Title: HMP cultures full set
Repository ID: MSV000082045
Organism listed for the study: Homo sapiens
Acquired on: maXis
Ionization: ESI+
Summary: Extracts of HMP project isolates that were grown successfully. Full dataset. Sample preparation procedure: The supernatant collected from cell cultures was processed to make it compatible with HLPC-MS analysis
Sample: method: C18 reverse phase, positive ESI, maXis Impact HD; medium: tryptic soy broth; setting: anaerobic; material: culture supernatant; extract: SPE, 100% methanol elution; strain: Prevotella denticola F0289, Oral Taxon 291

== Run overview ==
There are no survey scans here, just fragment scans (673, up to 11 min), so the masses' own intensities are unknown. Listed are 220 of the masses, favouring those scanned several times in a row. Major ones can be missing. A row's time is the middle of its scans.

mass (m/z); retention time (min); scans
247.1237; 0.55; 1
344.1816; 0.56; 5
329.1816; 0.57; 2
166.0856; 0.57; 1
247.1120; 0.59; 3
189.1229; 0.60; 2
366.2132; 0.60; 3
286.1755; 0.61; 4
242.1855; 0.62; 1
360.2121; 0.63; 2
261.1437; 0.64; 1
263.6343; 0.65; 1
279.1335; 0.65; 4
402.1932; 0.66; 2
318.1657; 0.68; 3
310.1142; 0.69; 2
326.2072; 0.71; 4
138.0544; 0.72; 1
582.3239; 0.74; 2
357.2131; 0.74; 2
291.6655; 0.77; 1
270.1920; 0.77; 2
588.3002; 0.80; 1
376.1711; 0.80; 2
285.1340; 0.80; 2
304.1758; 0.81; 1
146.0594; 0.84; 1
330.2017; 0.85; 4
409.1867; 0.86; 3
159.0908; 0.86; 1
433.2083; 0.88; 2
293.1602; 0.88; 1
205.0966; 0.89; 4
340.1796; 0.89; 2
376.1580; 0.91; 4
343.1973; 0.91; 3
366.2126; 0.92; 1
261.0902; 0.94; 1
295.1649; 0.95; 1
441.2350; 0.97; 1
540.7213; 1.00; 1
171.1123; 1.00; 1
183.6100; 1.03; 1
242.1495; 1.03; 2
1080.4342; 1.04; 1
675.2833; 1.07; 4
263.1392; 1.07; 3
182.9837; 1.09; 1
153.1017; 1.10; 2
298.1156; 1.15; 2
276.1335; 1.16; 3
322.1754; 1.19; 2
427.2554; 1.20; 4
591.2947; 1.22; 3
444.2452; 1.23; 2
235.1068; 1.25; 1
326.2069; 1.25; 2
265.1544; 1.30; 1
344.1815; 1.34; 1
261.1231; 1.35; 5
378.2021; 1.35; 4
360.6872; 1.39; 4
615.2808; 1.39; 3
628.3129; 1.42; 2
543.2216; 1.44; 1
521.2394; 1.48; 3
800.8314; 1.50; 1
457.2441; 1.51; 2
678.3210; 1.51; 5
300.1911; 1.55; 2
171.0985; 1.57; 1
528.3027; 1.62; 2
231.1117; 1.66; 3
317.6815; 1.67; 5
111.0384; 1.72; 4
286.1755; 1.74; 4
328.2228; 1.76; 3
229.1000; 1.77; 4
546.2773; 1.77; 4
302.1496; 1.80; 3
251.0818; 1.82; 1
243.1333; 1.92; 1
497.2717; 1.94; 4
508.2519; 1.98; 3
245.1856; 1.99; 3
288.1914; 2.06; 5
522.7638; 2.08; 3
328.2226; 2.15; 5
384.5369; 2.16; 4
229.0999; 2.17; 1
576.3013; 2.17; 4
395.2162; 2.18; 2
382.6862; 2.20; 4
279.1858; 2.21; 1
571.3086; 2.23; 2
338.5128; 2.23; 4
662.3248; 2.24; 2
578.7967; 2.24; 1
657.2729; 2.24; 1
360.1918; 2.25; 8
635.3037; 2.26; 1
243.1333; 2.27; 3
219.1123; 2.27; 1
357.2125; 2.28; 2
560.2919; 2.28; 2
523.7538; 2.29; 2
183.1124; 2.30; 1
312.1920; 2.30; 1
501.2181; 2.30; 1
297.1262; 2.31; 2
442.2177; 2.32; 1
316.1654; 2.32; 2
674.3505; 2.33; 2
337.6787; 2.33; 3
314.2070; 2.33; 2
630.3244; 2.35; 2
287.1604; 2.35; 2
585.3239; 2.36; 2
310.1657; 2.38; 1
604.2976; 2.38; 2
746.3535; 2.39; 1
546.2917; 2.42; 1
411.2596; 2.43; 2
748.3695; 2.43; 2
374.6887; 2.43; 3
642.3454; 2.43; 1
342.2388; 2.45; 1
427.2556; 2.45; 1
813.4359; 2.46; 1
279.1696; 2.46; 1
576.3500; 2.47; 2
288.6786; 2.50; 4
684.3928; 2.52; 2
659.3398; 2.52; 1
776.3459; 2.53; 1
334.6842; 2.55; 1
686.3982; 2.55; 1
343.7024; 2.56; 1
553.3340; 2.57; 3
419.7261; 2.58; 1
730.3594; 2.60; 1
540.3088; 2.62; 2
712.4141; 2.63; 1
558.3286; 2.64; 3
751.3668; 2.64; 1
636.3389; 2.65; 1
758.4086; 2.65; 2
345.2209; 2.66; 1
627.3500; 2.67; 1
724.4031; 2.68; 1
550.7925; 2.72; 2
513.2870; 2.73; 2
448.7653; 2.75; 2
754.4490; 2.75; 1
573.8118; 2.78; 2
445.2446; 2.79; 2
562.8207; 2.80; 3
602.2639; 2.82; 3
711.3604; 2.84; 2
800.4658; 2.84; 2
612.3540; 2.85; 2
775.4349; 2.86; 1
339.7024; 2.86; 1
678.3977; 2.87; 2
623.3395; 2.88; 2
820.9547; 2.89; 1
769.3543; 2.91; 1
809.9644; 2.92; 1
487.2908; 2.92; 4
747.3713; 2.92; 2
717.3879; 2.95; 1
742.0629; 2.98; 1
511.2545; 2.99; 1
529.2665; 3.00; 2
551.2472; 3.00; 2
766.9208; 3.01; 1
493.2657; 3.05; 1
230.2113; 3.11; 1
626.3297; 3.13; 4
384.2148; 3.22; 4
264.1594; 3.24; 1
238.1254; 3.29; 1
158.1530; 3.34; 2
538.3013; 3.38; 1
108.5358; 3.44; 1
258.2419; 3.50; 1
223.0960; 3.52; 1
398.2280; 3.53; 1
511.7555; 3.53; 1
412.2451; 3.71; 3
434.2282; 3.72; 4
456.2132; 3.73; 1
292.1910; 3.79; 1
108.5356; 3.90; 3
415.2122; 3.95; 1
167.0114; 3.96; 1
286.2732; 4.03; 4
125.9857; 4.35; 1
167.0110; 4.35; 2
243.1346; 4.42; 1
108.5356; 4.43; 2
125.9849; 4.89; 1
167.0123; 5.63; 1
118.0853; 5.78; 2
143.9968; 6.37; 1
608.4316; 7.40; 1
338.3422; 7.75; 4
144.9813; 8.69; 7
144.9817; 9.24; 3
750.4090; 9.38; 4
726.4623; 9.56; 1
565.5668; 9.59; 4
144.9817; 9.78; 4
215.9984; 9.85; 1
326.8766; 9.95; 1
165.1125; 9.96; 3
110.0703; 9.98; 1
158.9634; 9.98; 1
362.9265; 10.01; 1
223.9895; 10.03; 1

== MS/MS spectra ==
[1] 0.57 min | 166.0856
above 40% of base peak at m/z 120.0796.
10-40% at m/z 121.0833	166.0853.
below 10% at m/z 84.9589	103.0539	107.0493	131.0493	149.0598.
Phenylalanine, C9H11NO2, [M+H]+, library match (level 2). SMILES c1ccccc1CC(N)C(=O)O. Compound class: Carboxylic acids and derivatives.
Fragment ions: 103.0539: C8H7+ loss of CH5NO2; 107.0493: C7H7O+ loss of C2H5NO; 120.0796: C8H10N+ loss of CH2O2; 131.0493: C9H7O+ loss of H2O + NH3; 149.0598: C9H9O2+ loss of NH3; 166.0853: C9H12NO2+ (precursor)

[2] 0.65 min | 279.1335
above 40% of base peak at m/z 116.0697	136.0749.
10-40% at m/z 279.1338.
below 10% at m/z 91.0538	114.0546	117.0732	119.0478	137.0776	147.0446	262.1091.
C14H18N2O4, seen as [M+H]+. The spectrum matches tyrosyl-proline, NC(Cc1ccc(O)cc1)C(=O)N1CCCC1C(=O)O (MSI level 2). Compound class: Organic acids and derivatives > Carboxylic acids and derivatives.
Fragment ions: 91.0538: C7H7+ benzyl/tropylium; 114.0546: C5H8NO2+ (*N1CCCC1C(=O)O); 116.0697: C5H10NO2+ (*N1CCCC1C(=O)O); 119.0478: C8H7O+; 136.0749: C8H10NO+ tyrosine immonium; 147.0446: C9H7O2+; 279.1338: C14H19N2O4+ (precursor)

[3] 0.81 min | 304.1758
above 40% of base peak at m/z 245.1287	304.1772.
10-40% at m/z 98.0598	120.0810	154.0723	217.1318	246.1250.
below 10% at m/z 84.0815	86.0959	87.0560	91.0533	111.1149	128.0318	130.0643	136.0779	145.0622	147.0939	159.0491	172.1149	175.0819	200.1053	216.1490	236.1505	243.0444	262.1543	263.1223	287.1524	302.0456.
[M+H]+ of C15H21N5O2; probably N=C(N)NCCCC1NC(=O)C(Cc2ccccc2)NC1=O or a near isomer. Class: Carboxylic acids and derivatives.
Fragment ions: 84.0815: C5H10N+; 86.0959: C5H12N+; 87.0560: C3H7N2O+; 91.0533: C7H7+; 98.0598: C5H8NO+; 120.0810: C8H10N+; 130.0643: C9H8N+; 154.0723: C5H8N5O+; 216.1490: C13H18N3+ loss of C2H4N2O2; 217.1318: C13H17N2O+ loss of C2H5N3O; 236.1505: C11H18N5O+ loss of C4H4O; 245.1287: C14H17N2O2+ loss of CH5N3; 262.1543: C14H20N3O2+ loss of CH2N2; 304.1772: C15H22N5O2+ (precursor)

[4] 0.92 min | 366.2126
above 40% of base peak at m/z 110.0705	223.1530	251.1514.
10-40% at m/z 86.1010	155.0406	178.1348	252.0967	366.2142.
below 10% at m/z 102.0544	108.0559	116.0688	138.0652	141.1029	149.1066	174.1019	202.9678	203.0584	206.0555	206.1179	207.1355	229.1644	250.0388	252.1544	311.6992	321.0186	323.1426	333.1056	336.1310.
[M+H]+ of C17H27N5O4; a weak lead is CC(C)CC(NC(=O)C(N)Cc1cnc[nH]1)C(=O)N1CCCC1C(=O)O or something close to it.
Fragment ions: 102.0544: C4H8NO2+; 108.0559: C5H6N3+; 110.0705: C5H8N3+; 138.0652: C6H8N3O+; 141.1029: C7H13N2O+; 149.1066: C9H13N2+; 174.1019: C10H12N3+; 178.1348: C12H18O+•; 206.0555: C9H8N3O3+; 206.1179: C12H16NO2+; 223.1530: C11H19N4O+; 229.1644: C10H21N4O2+; 252.0967: C11H14N3O4+; 366.2142: C17H28N5O4+ (precursor)
Chance of each structure for C17H27N5O4 [M+H]+: CC(C)CC(NC(=O)C(N)Cc1cnc[nH]1)C(=O)N1CCCC1C(=O)O (0.10); CCC(C)C(NC(=O)C(N)Cc1cnc[nH]1)C(=O)N1CCCC1C(=O)O (0.04); CC(C)CC(N)C(=O)NC(Cc1cnc[nH]1)C(=O)N1CCCC1C(=O)O (0.04); none of these (0.82)

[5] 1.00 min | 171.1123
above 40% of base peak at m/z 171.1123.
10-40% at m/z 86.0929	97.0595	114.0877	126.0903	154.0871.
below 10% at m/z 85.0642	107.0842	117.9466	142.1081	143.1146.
Tentatively Levetiracetam, CCC(C(N)=O)N1CCCC1=O (C8H14N2O2, [M+H]+).

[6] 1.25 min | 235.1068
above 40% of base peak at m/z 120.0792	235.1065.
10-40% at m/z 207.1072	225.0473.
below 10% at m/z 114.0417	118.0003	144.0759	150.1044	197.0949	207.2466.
[M+H]+ of C12H14N2O3; a weak lead is CYCLO(-PHE-SER), O=C1NC(Cc2ccccc2)C(=O)NC1CO or something close to it. Class: Carboxylic acids and derivatives. This scan alone may not settle the call.
Fragment ions: 120.0792: C8H10N+; 235.1065: C12H15N2O3+ (precursor)

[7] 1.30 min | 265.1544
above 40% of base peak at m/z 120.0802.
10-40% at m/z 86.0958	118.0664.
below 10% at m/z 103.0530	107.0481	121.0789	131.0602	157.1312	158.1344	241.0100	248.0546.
[M+H]+ of C14H20N2O3; probably Phenylalanylvaline, CC(C)C(NC(=O)C(N)Cc1ccccc1)C(=O)O or a near isomer. Class: Carboxylic acids and derivatives.
Fragment ions: 86.0958: C5H12N+; 103.0530: C8H7+; 107.0481: C7H7O+; 120.0802: C8H10N+; 131.0602: C8H7N2+

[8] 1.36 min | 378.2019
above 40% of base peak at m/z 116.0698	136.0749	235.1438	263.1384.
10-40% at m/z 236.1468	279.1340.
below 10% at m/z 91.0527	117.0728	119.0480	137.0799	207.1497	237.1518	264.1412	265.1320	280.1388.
[M+H]+ of C19H27N3O5; probably Tyr-Val-Pro, CC(C)C(NC(=O)C(N)Cc1ccc(O)cc1)C(=O)N1CCCC1C(=O)O or a near isomer. Class: Carboxylic acids and derivatives.
Fragment ions: 116.0698: C5H10NO2+; 119.0480: C8H7O+; 136.0749: C8H10NO+; 235.1438: C13H19N2O2+; 263.1384: C14H19N2O3+; 279.1340: C14H19N2O4+ loss of C5H9NO

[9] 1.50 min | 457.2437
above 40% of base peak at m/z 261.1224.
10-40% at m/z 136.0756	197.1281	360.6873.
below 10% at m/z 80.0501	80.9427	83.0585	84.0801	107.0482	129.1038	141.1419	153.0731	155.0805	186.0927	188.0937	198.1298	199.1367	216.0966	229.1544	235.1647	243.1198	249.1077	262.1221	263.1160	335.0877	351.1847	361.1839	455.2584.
[M+H]+ of C24H32N4O5; a weak lead is Mabetailiamide, CC(C)C1NC(=O)C2CCCN2C(=O)C(Cc2ccc(O)cc2)NC(=O)C2CCCN2C1=O or something close to it. Class: Carboxylic acids and derivatives.
Fragment ions: 107.0482: C7H7O+; 136.0756: C8H10NO+; 155.0805: C7H11N2O2+; 197.1281: C10H17N2O2+; 261.1224: C14H17N2O3+; 262.1221: C18H16NO+; 361.1839: C18H25N4O4+ loss of C6H8O

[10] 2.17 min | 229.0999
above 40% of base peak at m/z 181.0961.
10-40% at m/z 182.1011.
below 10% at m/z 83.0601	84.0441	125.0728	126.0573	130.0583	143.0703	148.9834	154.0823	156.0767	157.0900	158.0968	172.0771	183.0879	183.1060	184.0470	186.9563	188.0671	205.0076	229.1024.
[M+H]+ of C10H16N2O2S; a weak lead is cyclo(methionylpropyl), CSCCC1NC(=O)C2CCCN2C1=O or something close to it. This scan alone may not settle the call.
Fragment ions: 181.0961: C9H13N2O2+ loss of CH4S; 229.1024: C10H17N2O2S+ (precursor)

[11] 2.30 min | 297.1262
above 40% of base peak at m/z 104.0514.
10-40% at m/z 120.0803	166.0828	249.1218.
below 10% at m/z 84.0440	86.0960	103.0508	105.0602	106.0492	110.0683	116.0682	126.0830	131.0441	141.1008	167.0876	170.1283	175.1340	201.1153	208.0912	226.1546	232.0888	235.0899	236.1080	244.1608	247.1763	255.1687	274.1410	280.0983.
[M+H]+ of C14H20N2O3S; a weak lead is H-Met-Phe-OH, CSCCC(N)C(=O)NC(Cc1ccccc1)C(=O)O or something close to it. Class: Carboxylic acids and derivatives.
Fragment ions: 104.0514: C4H10NS+; 106.0492: C3H8NO3+; 120.0803: C8H10N+; 249.1218: C13H17N2O3+ loss of CH4S; 280.0983: C14H18NO3S+ loss of NH3

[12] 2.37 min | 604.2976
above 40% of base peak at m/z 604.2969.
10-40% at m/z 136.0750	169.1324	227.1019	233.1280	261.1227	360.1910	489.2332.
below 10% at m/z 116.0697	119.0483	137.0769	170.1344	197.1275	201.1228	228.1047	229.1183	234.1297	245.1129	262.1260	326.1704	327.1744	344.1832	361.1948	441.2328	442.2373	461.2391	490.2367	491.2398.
[M+H]+ of C29H41N5O9; probably beta-casochemotide-1, CC(C)C(NC(=O)C1CCCN1C(=O)C(N)Cc1ccc(O)cc1)C(=O)NC(CCC(=O)O)C(=O)N1CCCC1C(=O)O or a near isomer. Class: Polypeptides.
Fragment ions: 116.0697: C5H10NO2+; 136.0750: C8H10NO+; 169.1324: C9H17N2O+; 197.1275: C10H17N2O2+; 227.1019: C10H15N2O4+; 229.1183: C10H17N2O4+; 233.1280: C13H17N2O2+; 245.1129: C10H17N2O5+; 261.1227: C14H17N2O3+; 326.1704: C15H24N3O5+; 360.1910: C19H26N3O4+; 441.2328: C20H33N4O7+; 489.2332: C24H33N4O7+; 604.2969: C29H42N5O9+ (precursor)

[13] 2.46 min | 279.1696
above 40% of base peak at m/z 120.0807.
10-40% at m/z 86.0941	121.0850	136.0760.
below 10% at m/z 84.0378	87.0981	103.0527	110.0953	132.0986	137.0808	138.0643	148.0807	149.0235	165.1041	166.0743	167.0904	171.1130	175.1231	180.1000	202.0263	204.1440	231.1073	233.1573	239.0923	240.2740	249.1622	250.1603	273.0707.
[M+H]+ of C15H22N2O3; probably H-Ile-Phe, CCC(C)C(N)C(=O)NC(Cc1ccccc1)C(=O)O or a near isomer. Class: Carboxylic acids and derivatives.
Fragment ions: 120.0807: C8H10N+; 136.0760: C8H10NO+; 149.0235: C8H5O3+; 171.1130: C8H15N2O2+

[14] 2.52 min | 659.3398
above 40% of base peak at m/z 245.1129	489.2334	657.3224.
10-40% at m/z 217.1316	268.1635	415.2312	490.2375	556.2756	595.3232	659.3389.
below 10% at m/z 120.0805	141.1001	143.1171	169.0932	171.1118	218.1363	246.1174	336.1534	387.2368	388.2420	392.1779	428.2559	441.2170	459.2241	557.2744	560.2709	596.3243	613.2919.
[M+H]+ of C32H46N6O9; probably CC(NC(=O)C(N)C(C)C)C(=O)N1CCCC1C(=O)NC(Cc1ccccc1)C(=O)N1CCCC1C(=O)NC(CCC(=O)O)C(=O)O or a near isomer. Class: Carboxylic acids and derivatives.
Fragment ions: 120.0805: C8H10N+; 171.1118: C8H15N2O2+; 459.2241: C23H31N4O6+; 556.2756: C28H38N5O7+; 560.2709: C27H38N5O8+ loss of C5H9NO; 595.3232: C31H43N6O6+ loss of CH2O2 + H2O; 659.3389: C32H47N6O9+ (precursor)

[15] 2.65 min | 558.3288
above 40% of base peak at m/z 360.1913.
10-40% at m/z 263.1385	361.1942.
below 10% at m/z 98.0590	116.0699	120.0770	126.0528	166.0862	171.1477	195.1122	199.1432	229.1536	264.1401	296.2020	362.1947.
[M+H]+ of C29H43N5O6; probably CC(C)C(N)C(=O)NC(C(=O)N1CCCC1C(=O)N1CCCC1C(=O)NC(Cc1ccccc1)C(=O)O)C(C)C or a near isomer. Class: Polypeptides.
Fragment ions: 263.1385: C14H19N2O3+; 360.1913: C19H26N3O4+

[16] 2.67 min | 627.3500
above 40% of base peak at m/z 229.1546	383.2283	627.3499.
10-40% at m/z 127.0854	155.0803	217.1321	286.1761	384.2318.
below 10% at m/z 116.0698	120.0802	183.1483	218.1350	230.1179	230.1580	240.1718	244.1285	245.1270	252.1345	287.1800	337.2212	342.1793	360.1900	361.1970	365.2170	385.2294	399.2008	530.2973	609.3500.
[M+H]+ of C32H46N6O7; probably Isoleucine, L-prolyl-phenylalanyl-prolylglycyl-prolyl-, CCC(C)C(NC(=O)C1CCCN1C(=O)CNC(=O)C1CCCN1C(=O)C(Cc1ccccc1)NC(=O)C1CCCN1)C(=O)O or a near isomer. Class: Polypeptides.
Fragment ions: 120.0802: C8H10N+; 127.0854: C6H11N2O+; 155.0803: C7H11N2O2+; 183.1483: C10H19N2O+; 217.1321: C13H17N2O+; 229.1546: C11H21N2O3+; 245.1270: C14H17N2O2+; 252.1345: C12H18N3O3+; 286.1761: C13H24N3O4+; 383.2283: C18H31N4O5+; 399.2008: C21H27N4O4+; 530.2973: C27H40N5O6+ loss of C5H7NO; 627.3499: C32H47N6O7+ (precursor)

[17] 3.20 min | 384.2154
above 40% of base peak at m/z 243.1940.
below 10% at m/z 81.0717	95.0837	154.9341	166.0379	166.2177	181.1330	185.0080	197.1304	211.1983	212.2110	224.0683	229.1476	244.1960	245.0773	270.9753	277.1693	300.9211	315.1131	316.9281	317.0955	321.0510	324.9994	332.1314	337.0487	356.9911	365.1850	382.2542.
Fragments are those of a lysophosphatidylethanolamine. Mass fits LPE 11:0, C16H34NO7P, as [M+H]+.
Fragment ions: 224.0683: C7H15NO5P+; 243.1940: C14H27O3+; 245.0773: C7H18O7P+

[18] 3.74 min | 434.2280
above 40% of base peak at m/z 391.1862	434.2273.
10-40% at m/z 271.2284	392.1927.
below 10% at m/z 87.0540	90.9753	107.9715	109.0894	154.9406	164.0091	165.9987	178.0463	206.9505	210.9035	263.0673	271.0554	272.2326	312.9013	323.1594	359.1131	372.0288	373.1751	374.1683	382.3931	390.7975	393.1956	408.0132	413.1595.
Probably LPE 13:0, C18H38NO7P, as [M+Na]+.
Fragment ions: 373.1751: C16H31NaO6P+ loss of C2H7NO; 391.1862: C16H33NaO7P+ loss of C2H5N; 434.2273: C18H38NNaO7P+ (precursor)

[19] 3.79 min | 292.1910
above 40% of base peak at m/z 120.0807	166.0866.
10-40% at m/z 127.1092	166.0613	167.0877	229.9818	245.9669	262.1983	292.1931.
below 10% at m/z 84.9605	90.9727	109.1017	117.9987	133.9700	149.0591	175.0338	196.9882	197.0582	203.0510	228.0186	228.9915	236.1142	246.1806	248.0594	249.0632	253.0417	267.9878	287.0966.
[M+H]+ of C17H25NO3; a weak lead is Phe-C8:0, CCCCCCCC(=O)NC(Cc1ccccc1)C(=O)O or something close to it. Class: Carboxylic acids and derivatives.
Fragment ions: 109.1017: C8H13+; 120.0807: C8H10N+; 149.0591: C9H9O2+; 166.0613: C9H10O3+•; 166.0866: C9H12NO2+; 292.1931: C17H26NO3+ (precursor)
Chance of each structure for C17H25NO3 [M+H]+: Phe-C8:0, CCCCCCCC(=O)NC(Cc1ccccc1)C(=O)O (0.32); none of these (0.68)

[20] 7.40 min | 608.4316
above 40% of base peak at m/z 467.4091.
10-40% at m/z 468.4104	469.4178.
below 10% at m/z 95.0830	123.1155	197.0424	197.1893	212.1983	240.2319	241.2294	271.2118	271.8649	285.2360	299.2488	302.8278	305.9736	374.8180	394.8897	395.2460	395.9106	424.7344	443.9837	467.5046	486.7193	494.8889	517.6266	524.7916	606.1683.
Lipid: PE 26:0 (C31H62NO8P, [M+H]+). Sum composition; the individual chains are not resolved.
Fragment ions: 123.1155: C9H15+; 197.0424: C9H9O5+; 197.1893: C13H25O+; 240.2319: C15H30NO+; 467.4091: C29H55O4+

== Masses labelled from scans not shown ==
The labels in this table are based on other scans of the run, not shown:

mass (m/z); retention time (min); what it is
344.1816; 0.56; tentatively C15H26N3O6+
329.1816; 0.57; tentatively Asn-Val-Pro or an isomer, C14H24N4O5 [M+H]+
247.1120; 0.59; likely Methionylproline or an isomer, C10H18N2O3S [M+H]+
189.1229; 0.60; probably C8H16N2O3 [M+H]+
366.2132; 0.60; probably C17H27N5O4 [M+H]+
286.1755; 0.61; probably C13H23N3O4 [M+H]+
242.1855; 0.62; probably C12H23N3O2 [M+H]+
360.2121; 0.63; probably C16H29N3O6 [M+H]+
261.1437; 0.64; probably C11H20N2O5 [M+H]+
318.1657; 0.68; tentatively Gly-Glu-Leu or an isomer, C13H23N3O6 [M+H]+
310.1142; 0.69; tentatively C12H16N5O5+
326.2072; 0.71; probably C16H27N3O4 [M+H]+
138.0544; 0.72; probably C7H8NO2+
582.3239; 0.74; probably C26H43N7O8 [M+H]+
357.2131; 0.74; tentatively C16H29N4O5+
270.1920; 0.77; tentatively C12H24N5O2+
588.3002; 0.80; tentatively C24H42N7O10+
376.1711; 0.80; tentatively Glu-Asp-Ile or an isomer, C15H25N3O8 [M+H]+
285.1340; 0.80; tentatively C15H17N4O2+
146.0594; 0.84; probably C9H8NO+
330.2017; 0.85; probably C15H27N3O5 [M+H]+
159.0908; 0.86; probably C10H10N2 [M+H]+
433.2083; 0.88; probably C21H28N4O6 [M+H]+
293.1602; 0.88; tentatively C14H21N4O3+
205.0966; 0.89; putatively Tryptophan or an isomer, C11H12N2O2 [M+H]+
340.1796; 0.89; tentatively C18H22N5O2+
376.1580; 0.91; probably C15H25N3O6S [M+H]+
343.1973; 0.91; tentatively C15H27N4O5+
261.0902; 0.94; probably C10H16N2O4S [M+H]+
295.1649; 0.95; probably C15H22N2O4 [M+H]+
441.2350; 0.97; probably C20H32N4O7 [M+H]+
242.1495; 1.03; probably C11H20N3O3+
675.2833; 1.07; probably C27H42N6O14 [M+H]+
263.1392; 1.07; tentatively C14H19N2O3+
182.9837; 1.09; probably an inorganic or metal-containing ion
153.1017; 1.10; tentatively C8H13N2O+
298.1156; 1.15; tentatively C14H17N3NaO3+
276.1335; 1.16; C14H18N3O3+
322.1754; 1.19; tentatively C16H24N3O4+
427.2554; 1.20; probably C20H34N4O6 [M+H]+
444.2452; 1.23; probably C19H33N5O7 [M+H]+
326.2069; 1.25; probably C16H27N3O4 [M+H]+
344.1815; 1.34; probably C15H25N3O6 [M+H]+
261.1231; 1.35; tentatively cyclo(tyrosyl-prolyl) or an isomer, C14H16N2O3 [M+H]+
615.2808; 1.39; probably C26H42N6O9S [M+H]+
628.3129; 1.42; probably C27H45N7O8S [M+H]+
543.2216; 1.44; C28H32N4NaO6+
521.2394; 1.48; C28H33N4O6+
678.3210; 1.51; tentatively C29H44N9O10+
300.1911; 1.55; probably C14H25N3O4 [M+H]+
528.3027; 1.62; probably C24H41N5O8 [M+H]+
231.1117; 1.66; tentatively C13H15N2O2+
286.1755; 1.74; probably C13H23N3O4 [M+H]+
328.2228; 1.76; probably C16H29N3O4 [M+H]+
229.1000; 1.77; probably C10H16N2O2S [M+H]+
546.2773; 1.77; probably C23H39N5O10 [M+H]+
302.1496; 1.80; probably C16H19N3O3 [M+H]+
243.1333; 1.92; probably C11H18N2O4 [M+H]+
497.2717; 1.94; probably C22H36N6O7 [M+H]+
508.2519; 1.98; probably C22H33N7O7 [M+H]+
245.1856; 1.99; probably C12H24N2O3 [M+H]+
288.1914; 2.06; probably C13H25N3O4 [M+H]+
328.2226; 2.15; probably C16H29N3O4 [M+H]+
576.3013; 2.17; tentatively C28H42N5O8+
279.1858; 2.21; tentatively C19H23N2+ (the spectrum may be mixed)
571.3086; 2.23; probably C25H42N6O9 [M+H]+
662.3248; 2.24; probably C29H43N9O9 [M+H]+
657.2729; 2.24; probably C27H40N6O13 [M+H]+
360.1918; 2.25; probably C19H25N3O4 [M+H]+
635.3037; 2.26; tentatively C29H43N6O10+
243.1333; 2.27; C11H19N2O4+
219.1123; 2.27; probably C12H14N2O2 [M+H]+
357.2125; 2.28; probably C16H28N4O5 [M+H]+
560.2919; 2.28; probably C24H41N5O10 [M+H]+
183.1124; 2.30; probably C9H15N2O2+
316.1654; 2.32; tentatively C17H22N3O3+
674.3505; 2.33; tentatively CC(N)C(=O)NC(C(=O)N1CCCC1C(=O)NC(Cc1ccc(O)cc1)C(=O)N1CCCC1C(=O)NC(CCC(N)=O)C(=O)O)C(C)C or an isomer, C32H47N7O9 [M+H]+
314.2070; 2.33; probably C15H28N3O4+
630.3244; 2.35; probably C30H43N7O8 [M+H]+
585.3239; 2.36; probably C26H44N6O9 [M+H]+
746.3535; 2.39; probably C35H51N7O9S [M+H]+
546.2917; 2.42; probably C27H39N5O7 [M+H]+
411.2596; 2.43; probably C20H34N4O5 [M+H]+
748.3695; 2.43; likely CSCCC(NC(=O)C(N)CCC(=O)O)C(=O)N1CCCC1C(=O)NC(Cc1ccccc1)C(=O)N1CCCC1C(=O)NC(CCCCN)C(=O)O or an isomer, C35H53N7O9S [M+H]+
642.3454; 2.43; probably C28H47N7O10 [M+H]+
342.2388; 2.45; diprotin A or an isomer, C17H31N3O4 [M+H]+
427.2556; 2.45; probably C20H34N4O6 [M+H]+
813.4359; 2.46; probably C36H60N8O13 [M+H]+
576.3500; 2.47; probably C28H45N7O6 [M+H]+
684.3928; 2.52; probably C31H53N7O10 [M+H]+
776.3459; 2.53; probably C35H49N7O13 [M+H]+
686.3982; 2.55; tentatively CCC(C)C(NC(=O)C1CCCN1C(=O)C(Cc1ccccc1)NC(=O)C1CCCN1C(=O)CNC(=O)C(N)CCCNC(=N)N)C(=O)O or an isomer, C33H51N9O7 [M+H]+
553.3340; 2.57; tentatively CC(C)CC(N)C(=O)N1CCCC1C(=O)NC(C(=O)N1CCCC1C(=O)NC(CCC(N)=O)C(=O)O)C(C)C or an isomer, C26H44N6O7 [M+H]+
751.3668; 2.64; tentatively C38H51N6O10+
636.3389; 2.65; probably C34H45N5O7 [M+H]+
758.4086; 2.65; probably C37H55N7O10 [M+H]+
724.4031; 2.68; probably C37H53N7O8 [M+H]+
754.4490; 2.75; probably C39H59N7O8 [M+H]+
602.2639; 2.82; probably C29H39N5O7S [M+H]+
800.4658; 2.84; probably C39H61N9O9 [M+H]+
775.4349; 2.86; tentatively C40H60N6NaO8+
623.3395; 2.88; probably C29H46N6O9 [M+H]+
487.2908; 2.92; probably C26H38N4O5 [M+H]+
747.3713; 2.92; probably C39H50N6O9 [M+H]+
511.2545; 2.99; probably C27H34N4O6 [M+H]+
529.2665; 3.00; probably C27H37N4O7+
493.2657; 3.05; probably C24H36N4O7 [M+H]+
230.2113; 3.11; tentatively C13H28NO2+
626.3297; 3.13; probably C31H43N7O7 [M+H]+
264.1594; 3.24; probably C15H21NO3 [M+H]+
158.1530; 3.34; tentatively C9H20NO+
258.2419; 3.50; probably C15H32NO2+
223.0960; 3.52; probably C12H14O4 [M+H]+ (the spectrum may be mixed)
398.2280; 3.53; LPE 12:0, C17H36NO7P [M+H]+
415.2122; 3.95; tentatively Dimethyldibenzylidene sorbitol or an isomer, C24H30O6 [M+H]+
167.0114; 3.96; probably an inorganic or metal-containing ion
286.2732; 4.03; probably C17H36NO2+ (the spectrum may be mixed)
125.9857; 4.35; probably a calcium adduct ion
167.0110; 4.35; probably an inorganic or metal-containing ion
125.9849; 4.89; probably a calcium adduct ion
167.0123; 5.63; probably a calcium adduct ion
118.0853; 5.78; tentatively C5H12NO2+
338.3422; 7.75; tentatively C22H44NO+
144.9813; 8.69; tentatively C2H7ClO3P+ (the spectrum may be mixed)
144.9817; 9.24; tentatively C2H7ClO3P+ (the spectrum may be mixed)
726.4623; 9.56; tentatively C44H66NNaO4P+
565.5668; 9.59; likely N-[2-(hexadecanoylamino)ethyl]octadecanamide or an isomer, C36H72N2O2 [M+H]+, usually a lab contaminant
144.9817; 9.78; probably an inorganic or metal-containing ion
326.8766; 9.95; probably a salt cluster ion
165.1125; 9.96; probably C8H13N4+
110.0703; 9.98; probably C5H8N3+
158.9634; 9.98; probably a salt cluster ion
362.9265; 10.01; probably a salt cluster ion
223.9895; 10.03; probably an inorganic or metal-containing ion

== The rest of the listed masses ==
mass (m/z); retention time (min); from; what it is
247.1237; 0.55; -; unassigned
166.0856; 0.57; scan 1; putatively Phenylalanine, C9H11NO2 [M+H]+
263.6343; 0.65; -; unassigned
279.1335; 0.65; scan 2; putatively tyrosyl-proline, C14H18N2O4 [M+H]+
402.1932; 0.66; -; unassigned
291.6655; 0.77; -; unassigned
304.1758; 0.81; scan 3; likely N=C(N)NCCCC1NC(=O)C(Cc2ccccc2)NC1=O or an isomer, C15H21N5O2 [M+H]+
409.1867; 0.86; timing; probably [2M+H]+ of the molecule that gives 205.0966 (putatively Tryptophan or an isomer)
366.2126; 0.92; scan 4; tentatively CC(C)CC(NC(=O)C(N)Cc1cnc[nH]1)C(=O)N1CCCC1C(=O)O or an isomer, C17H27N5O4 [M+H]+
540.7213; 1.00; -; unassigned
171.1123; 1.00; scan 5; tentatively Levetiracetam, C8H14N2O2 [M+H]+
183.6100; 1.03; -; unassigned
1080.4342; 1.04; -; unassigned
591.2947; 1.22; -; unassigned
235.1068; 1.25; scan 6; tentatively CYCLO(-PHE-SER) or an isomer, C12H14N2O3 [M+H]+
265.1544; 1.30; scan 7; likely Phenylalanylvaline or an isomer, C14H20N2O3 [M+H]+
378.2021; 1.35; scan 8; likely Tyr-Val-Pro or an isomer, C19H27N3O5 [M+H]+
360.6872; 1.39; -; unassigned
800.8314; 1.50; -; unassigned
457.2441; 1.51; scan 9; tentatively Mabetailiamide or an isomer, C24H32N4O5 [M+H]+
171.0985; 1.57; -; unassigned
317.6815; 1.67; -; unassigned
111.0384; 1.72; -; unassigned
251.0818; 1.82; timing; probably [M+Na]+ of the molecule that gives 229.1000 (C10H16N2O2S)
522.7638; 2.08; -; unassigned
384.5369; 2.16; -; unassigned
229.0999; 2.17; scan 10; tentatively cyclo(methionylpropyl) or an isomer, C10H16N2O2S [M+H]+
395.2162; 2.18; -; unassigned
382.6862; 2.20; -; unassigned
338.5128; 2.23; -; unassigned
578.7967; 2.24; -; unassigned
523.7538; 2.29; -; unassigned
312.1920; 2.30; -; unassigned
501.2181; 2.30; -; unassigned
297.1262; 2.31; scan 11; tentatively H-Met-Phe-OH or an isomer, C14H20N2O3S [M+H]+
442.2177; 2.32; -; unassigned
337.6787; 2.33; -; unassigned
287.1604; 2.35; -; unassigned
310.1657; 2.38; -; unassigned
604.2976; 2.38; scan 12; likely beta-casochemotide-1 or an isomer, C29H41N5O9 [M+H]+
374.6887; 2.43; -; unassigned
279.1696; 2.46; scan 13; likely H-Ile-Phe or an isomer, C15H22N2O3 [M+H]+
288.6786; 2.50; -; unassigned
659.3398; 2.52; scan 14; likely CC(NC(=O)C(N)C(C)C)C(=O)N1CCCC1C(=O)NC(Cc1ccccc1)C(=O)N1CCCC1C(=O)NC(CCC(=O)O)C(=O)O or an isomer, C32H46N6O9 [M+H]+
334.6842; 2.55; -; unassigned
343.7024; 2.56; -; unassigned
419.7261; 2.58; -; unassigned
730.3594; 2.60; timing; probably [M+2Na-H]+ of the molecule that gives 686.3982 (C33H51N9O7)
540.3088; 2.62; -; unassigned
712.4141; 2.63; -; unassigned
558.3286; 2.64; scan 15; likely CC(C)C(N)C(=O)NC(C(=O)N1CCCC1C(=O)N1CCCC1C(=O)NC(Cc1ccccc1)C(=O)O)C(C)C or an isomer, C29H43N5O6 [M+H]+
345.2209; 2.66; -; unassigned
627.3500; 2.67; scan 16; likely Isoleucine, L-prolyl-phenylalanyl-prolylglycyl-prolyl- or an isomer, C32H46N6O7 [M+H]+
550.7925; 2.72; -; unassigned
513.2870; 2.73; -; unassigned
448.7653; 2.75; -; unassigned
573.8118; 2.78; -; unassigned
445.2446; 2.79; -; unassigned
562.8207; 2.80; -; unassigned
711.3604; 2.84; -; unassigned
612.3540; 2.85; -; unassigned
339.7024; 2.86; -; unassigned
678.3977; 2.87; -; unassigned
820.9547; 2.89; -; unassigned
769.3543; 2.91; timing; probably [M+Na]+ of the molecule that gives 747.3713 (C39H50N6O9)
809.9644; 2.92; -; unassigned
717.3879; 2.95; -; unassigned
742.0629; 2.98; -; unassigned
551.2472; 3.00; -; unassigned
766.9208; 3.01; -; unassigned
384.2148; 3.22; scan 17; LPE 11:0, C16H34NO7P [M+H]+
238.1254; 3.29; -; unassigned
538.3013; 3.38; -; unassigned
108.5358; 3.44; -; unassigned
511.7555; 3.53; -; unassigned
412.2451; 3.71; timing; probably [M+H]+ of the molecule that gives 434.2282 (likely LPE 13:0), often an added standard
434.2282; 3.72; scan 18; likely LPE 13:0, C18H38NO7P [M+Na]+, often an added standard
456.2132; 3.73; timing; probably [M+2Na-H]+ of the molecule that gives 434.2282 (likely LPE 13:0), often an added standard
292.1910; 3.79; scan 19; tentatively Phe-C8:0 or an isomer, C17H25NO3 [M+H]+
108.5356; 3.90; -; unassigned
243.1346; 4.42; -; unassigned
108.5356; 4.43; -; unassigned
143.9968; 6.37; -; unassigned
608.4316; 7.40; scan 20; PE 26:0, C31H62NO8P [M+H]+
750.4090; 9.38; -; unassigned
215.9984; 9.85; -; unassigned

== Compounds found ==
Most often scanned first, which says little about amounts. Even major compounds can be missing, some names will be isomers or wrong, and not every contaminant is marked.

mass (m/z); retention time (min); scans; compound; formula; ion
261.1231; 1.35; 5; tentatively cyclo(tyrosyl-prolyl) or an isomer; C14H16N2O3; [M+H]+
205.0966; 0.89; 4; putatively Tryptophan or an isomer; C11H12N2O2; [M+H]+
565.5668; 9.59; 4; likely N-[2-(hexadecanoylamino)ethyl]octadecanamide or an isomer, usually a lab contaminant; C36H72N2O2; [M+H]+
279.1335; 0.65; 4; putatively tyrosyl-proline; C14H18N2O4; [M+H]+
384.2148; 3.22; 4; LPE 11:0; C16H34NO7P; [M+H]+
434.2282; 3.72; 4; likely LPE 13:0, often an added standard; C18H38NO7P; [M+Na]+
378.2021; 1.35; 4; likely Tyr-Val-Pro or an isomer; C19H27N3O5; [M+H]+
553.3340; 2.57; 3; tentatively CC(C)CC(N)C(=O)N1CCCC1C(=O)NC(C(=O)N1CCCC1C(=O)NC(CCC(N)=O)C(=O)O)C(C)C or an isomer; C26H44N6O7; [M+H]+
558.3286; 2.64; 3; likely CC(C)C(N)C(=O)NC(C(=O)N1CCCC1C(=O)N1CCCC1C(=O)NC(Cc1ccccc1)C(=O)O)C(C)C or an isomer; C29H43N5O6; [M+H]+
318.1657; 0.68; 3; tentatively Gly-Glu-Leu or an isomer; C13H23N3O6; [M+H]+
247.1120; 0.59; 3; likely Methionylproline or an isomer; C10H18N2O3S; [M+H]+
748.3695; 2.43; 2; likely CSCCC(NC(=O)C(N)CCC(=O)O)C(=O)N1CCCC1C(=O)NC(Cc1ccccc1)C(=O)N1CCCC1C(=O)NC(CCCCN)C(=O)O or an isomer; C35H53N7O9S; [M+H]+
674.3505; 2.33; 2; tentatively CC(N)C(=O)NC(C(=O)N1CCCC1C(=O)NC(Cc1ccc(O)cc1)C(=O)N1CCCC1C(=O)NC(CCC(N)=O)C(=O)O)C(C)C or an isomer; C32H47N7O9; [M+H]+
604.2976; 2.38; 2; likely beta-casochemotide-1 or an isomer; C29H41N5O9; [M+H]+
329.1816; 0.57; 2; tentatively Asn-Val-Pro or an isomer; C14H24N4O5; [M+H]+
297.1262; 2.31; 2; tentatively H-Met-Phe-OH or an isomer; C14H20N2O3S; [M+H]+
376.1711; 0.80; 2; tentatively Glu-Asp-Ile or an isomer; C15H25N3O8; [M+H]+
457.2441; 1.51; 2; tentatively Mabetailiamide or an isomer; C24H32N4O5; [M+H]+
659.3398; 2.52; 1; likely CC(NC(=O)C(N)C(C)C)C(=O)N1CCCC1C(=O)NC(Cc1ccccc1)C(=O)N1CCCC1C(=O)NC(CCC(=O)O)C(=O)O or an isomer; C32H46N6O9; [M+H]+
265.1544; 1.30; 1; likely Phenylalanylvaline or an isomer; C14H20N2O3; [M+H]+
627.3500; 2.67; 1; likely Isoleucine, L-prolyl-phenylalanyl-prolylglycyl-prolyl- or an isomer; C32H46N6O7; [M+H]+
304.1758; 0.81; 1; likely N=C(N)NCCCC1NC(=O)C(Cc2ccccc2)NC1=O or an isomer; C15H21N5O2; [M+H]+
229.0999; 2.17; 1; tentatively cyclo(methionylpropyl) or an isomer; C10H16N2O2S; [M+H]+
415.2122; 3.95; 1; tentatively Dimethyldibenzylidene sorbitol or an isomer; C24H30O6; [M+H]+
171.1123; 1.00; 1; tentatively Levetiracetam; C8H14N2O2; [M+H]+
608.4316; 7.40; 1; PE 26:0; C31H62NO8P; [M+H]+
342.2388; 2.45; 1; diprotin A or an isomer; C17H31N3O4; [M+H]+
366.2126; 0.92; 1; tentatively CC(C)CC(NC(=O)C(N)Cc1cnc[nH]1)C(=O)N1CCCC1C(=O)O or an isomer; C17H27N5O4; [M+H]+
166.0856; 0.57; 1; putatively Phenylalanine; C9H11NO2; [M+H]+
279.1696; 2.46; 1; likely H-Ile-Phe or an isomer; C15H22N2O3; [M+H]+
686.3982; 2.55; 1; tentatively CCC(C)C(NC(=O)C1CCCN1C(=O)C(Cc1ccccc1)NC(=O)C1CCCN1C(=O)CNC(=O)C(N)CCCNC(=N)N)C(=O)O or an isomer; C33H51N9O7; [M+H]+
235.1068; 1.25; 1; tentatively CYCLO(-PHE-SER) or an isomer; C12H14N2O3; [M+H]+
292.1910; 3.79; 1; tentatively Phe-C8:0 or an isomer; C17H25NO3; [M+H]+
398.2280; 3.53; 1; LPE 12:0; C17H36NO7P; [M+H]+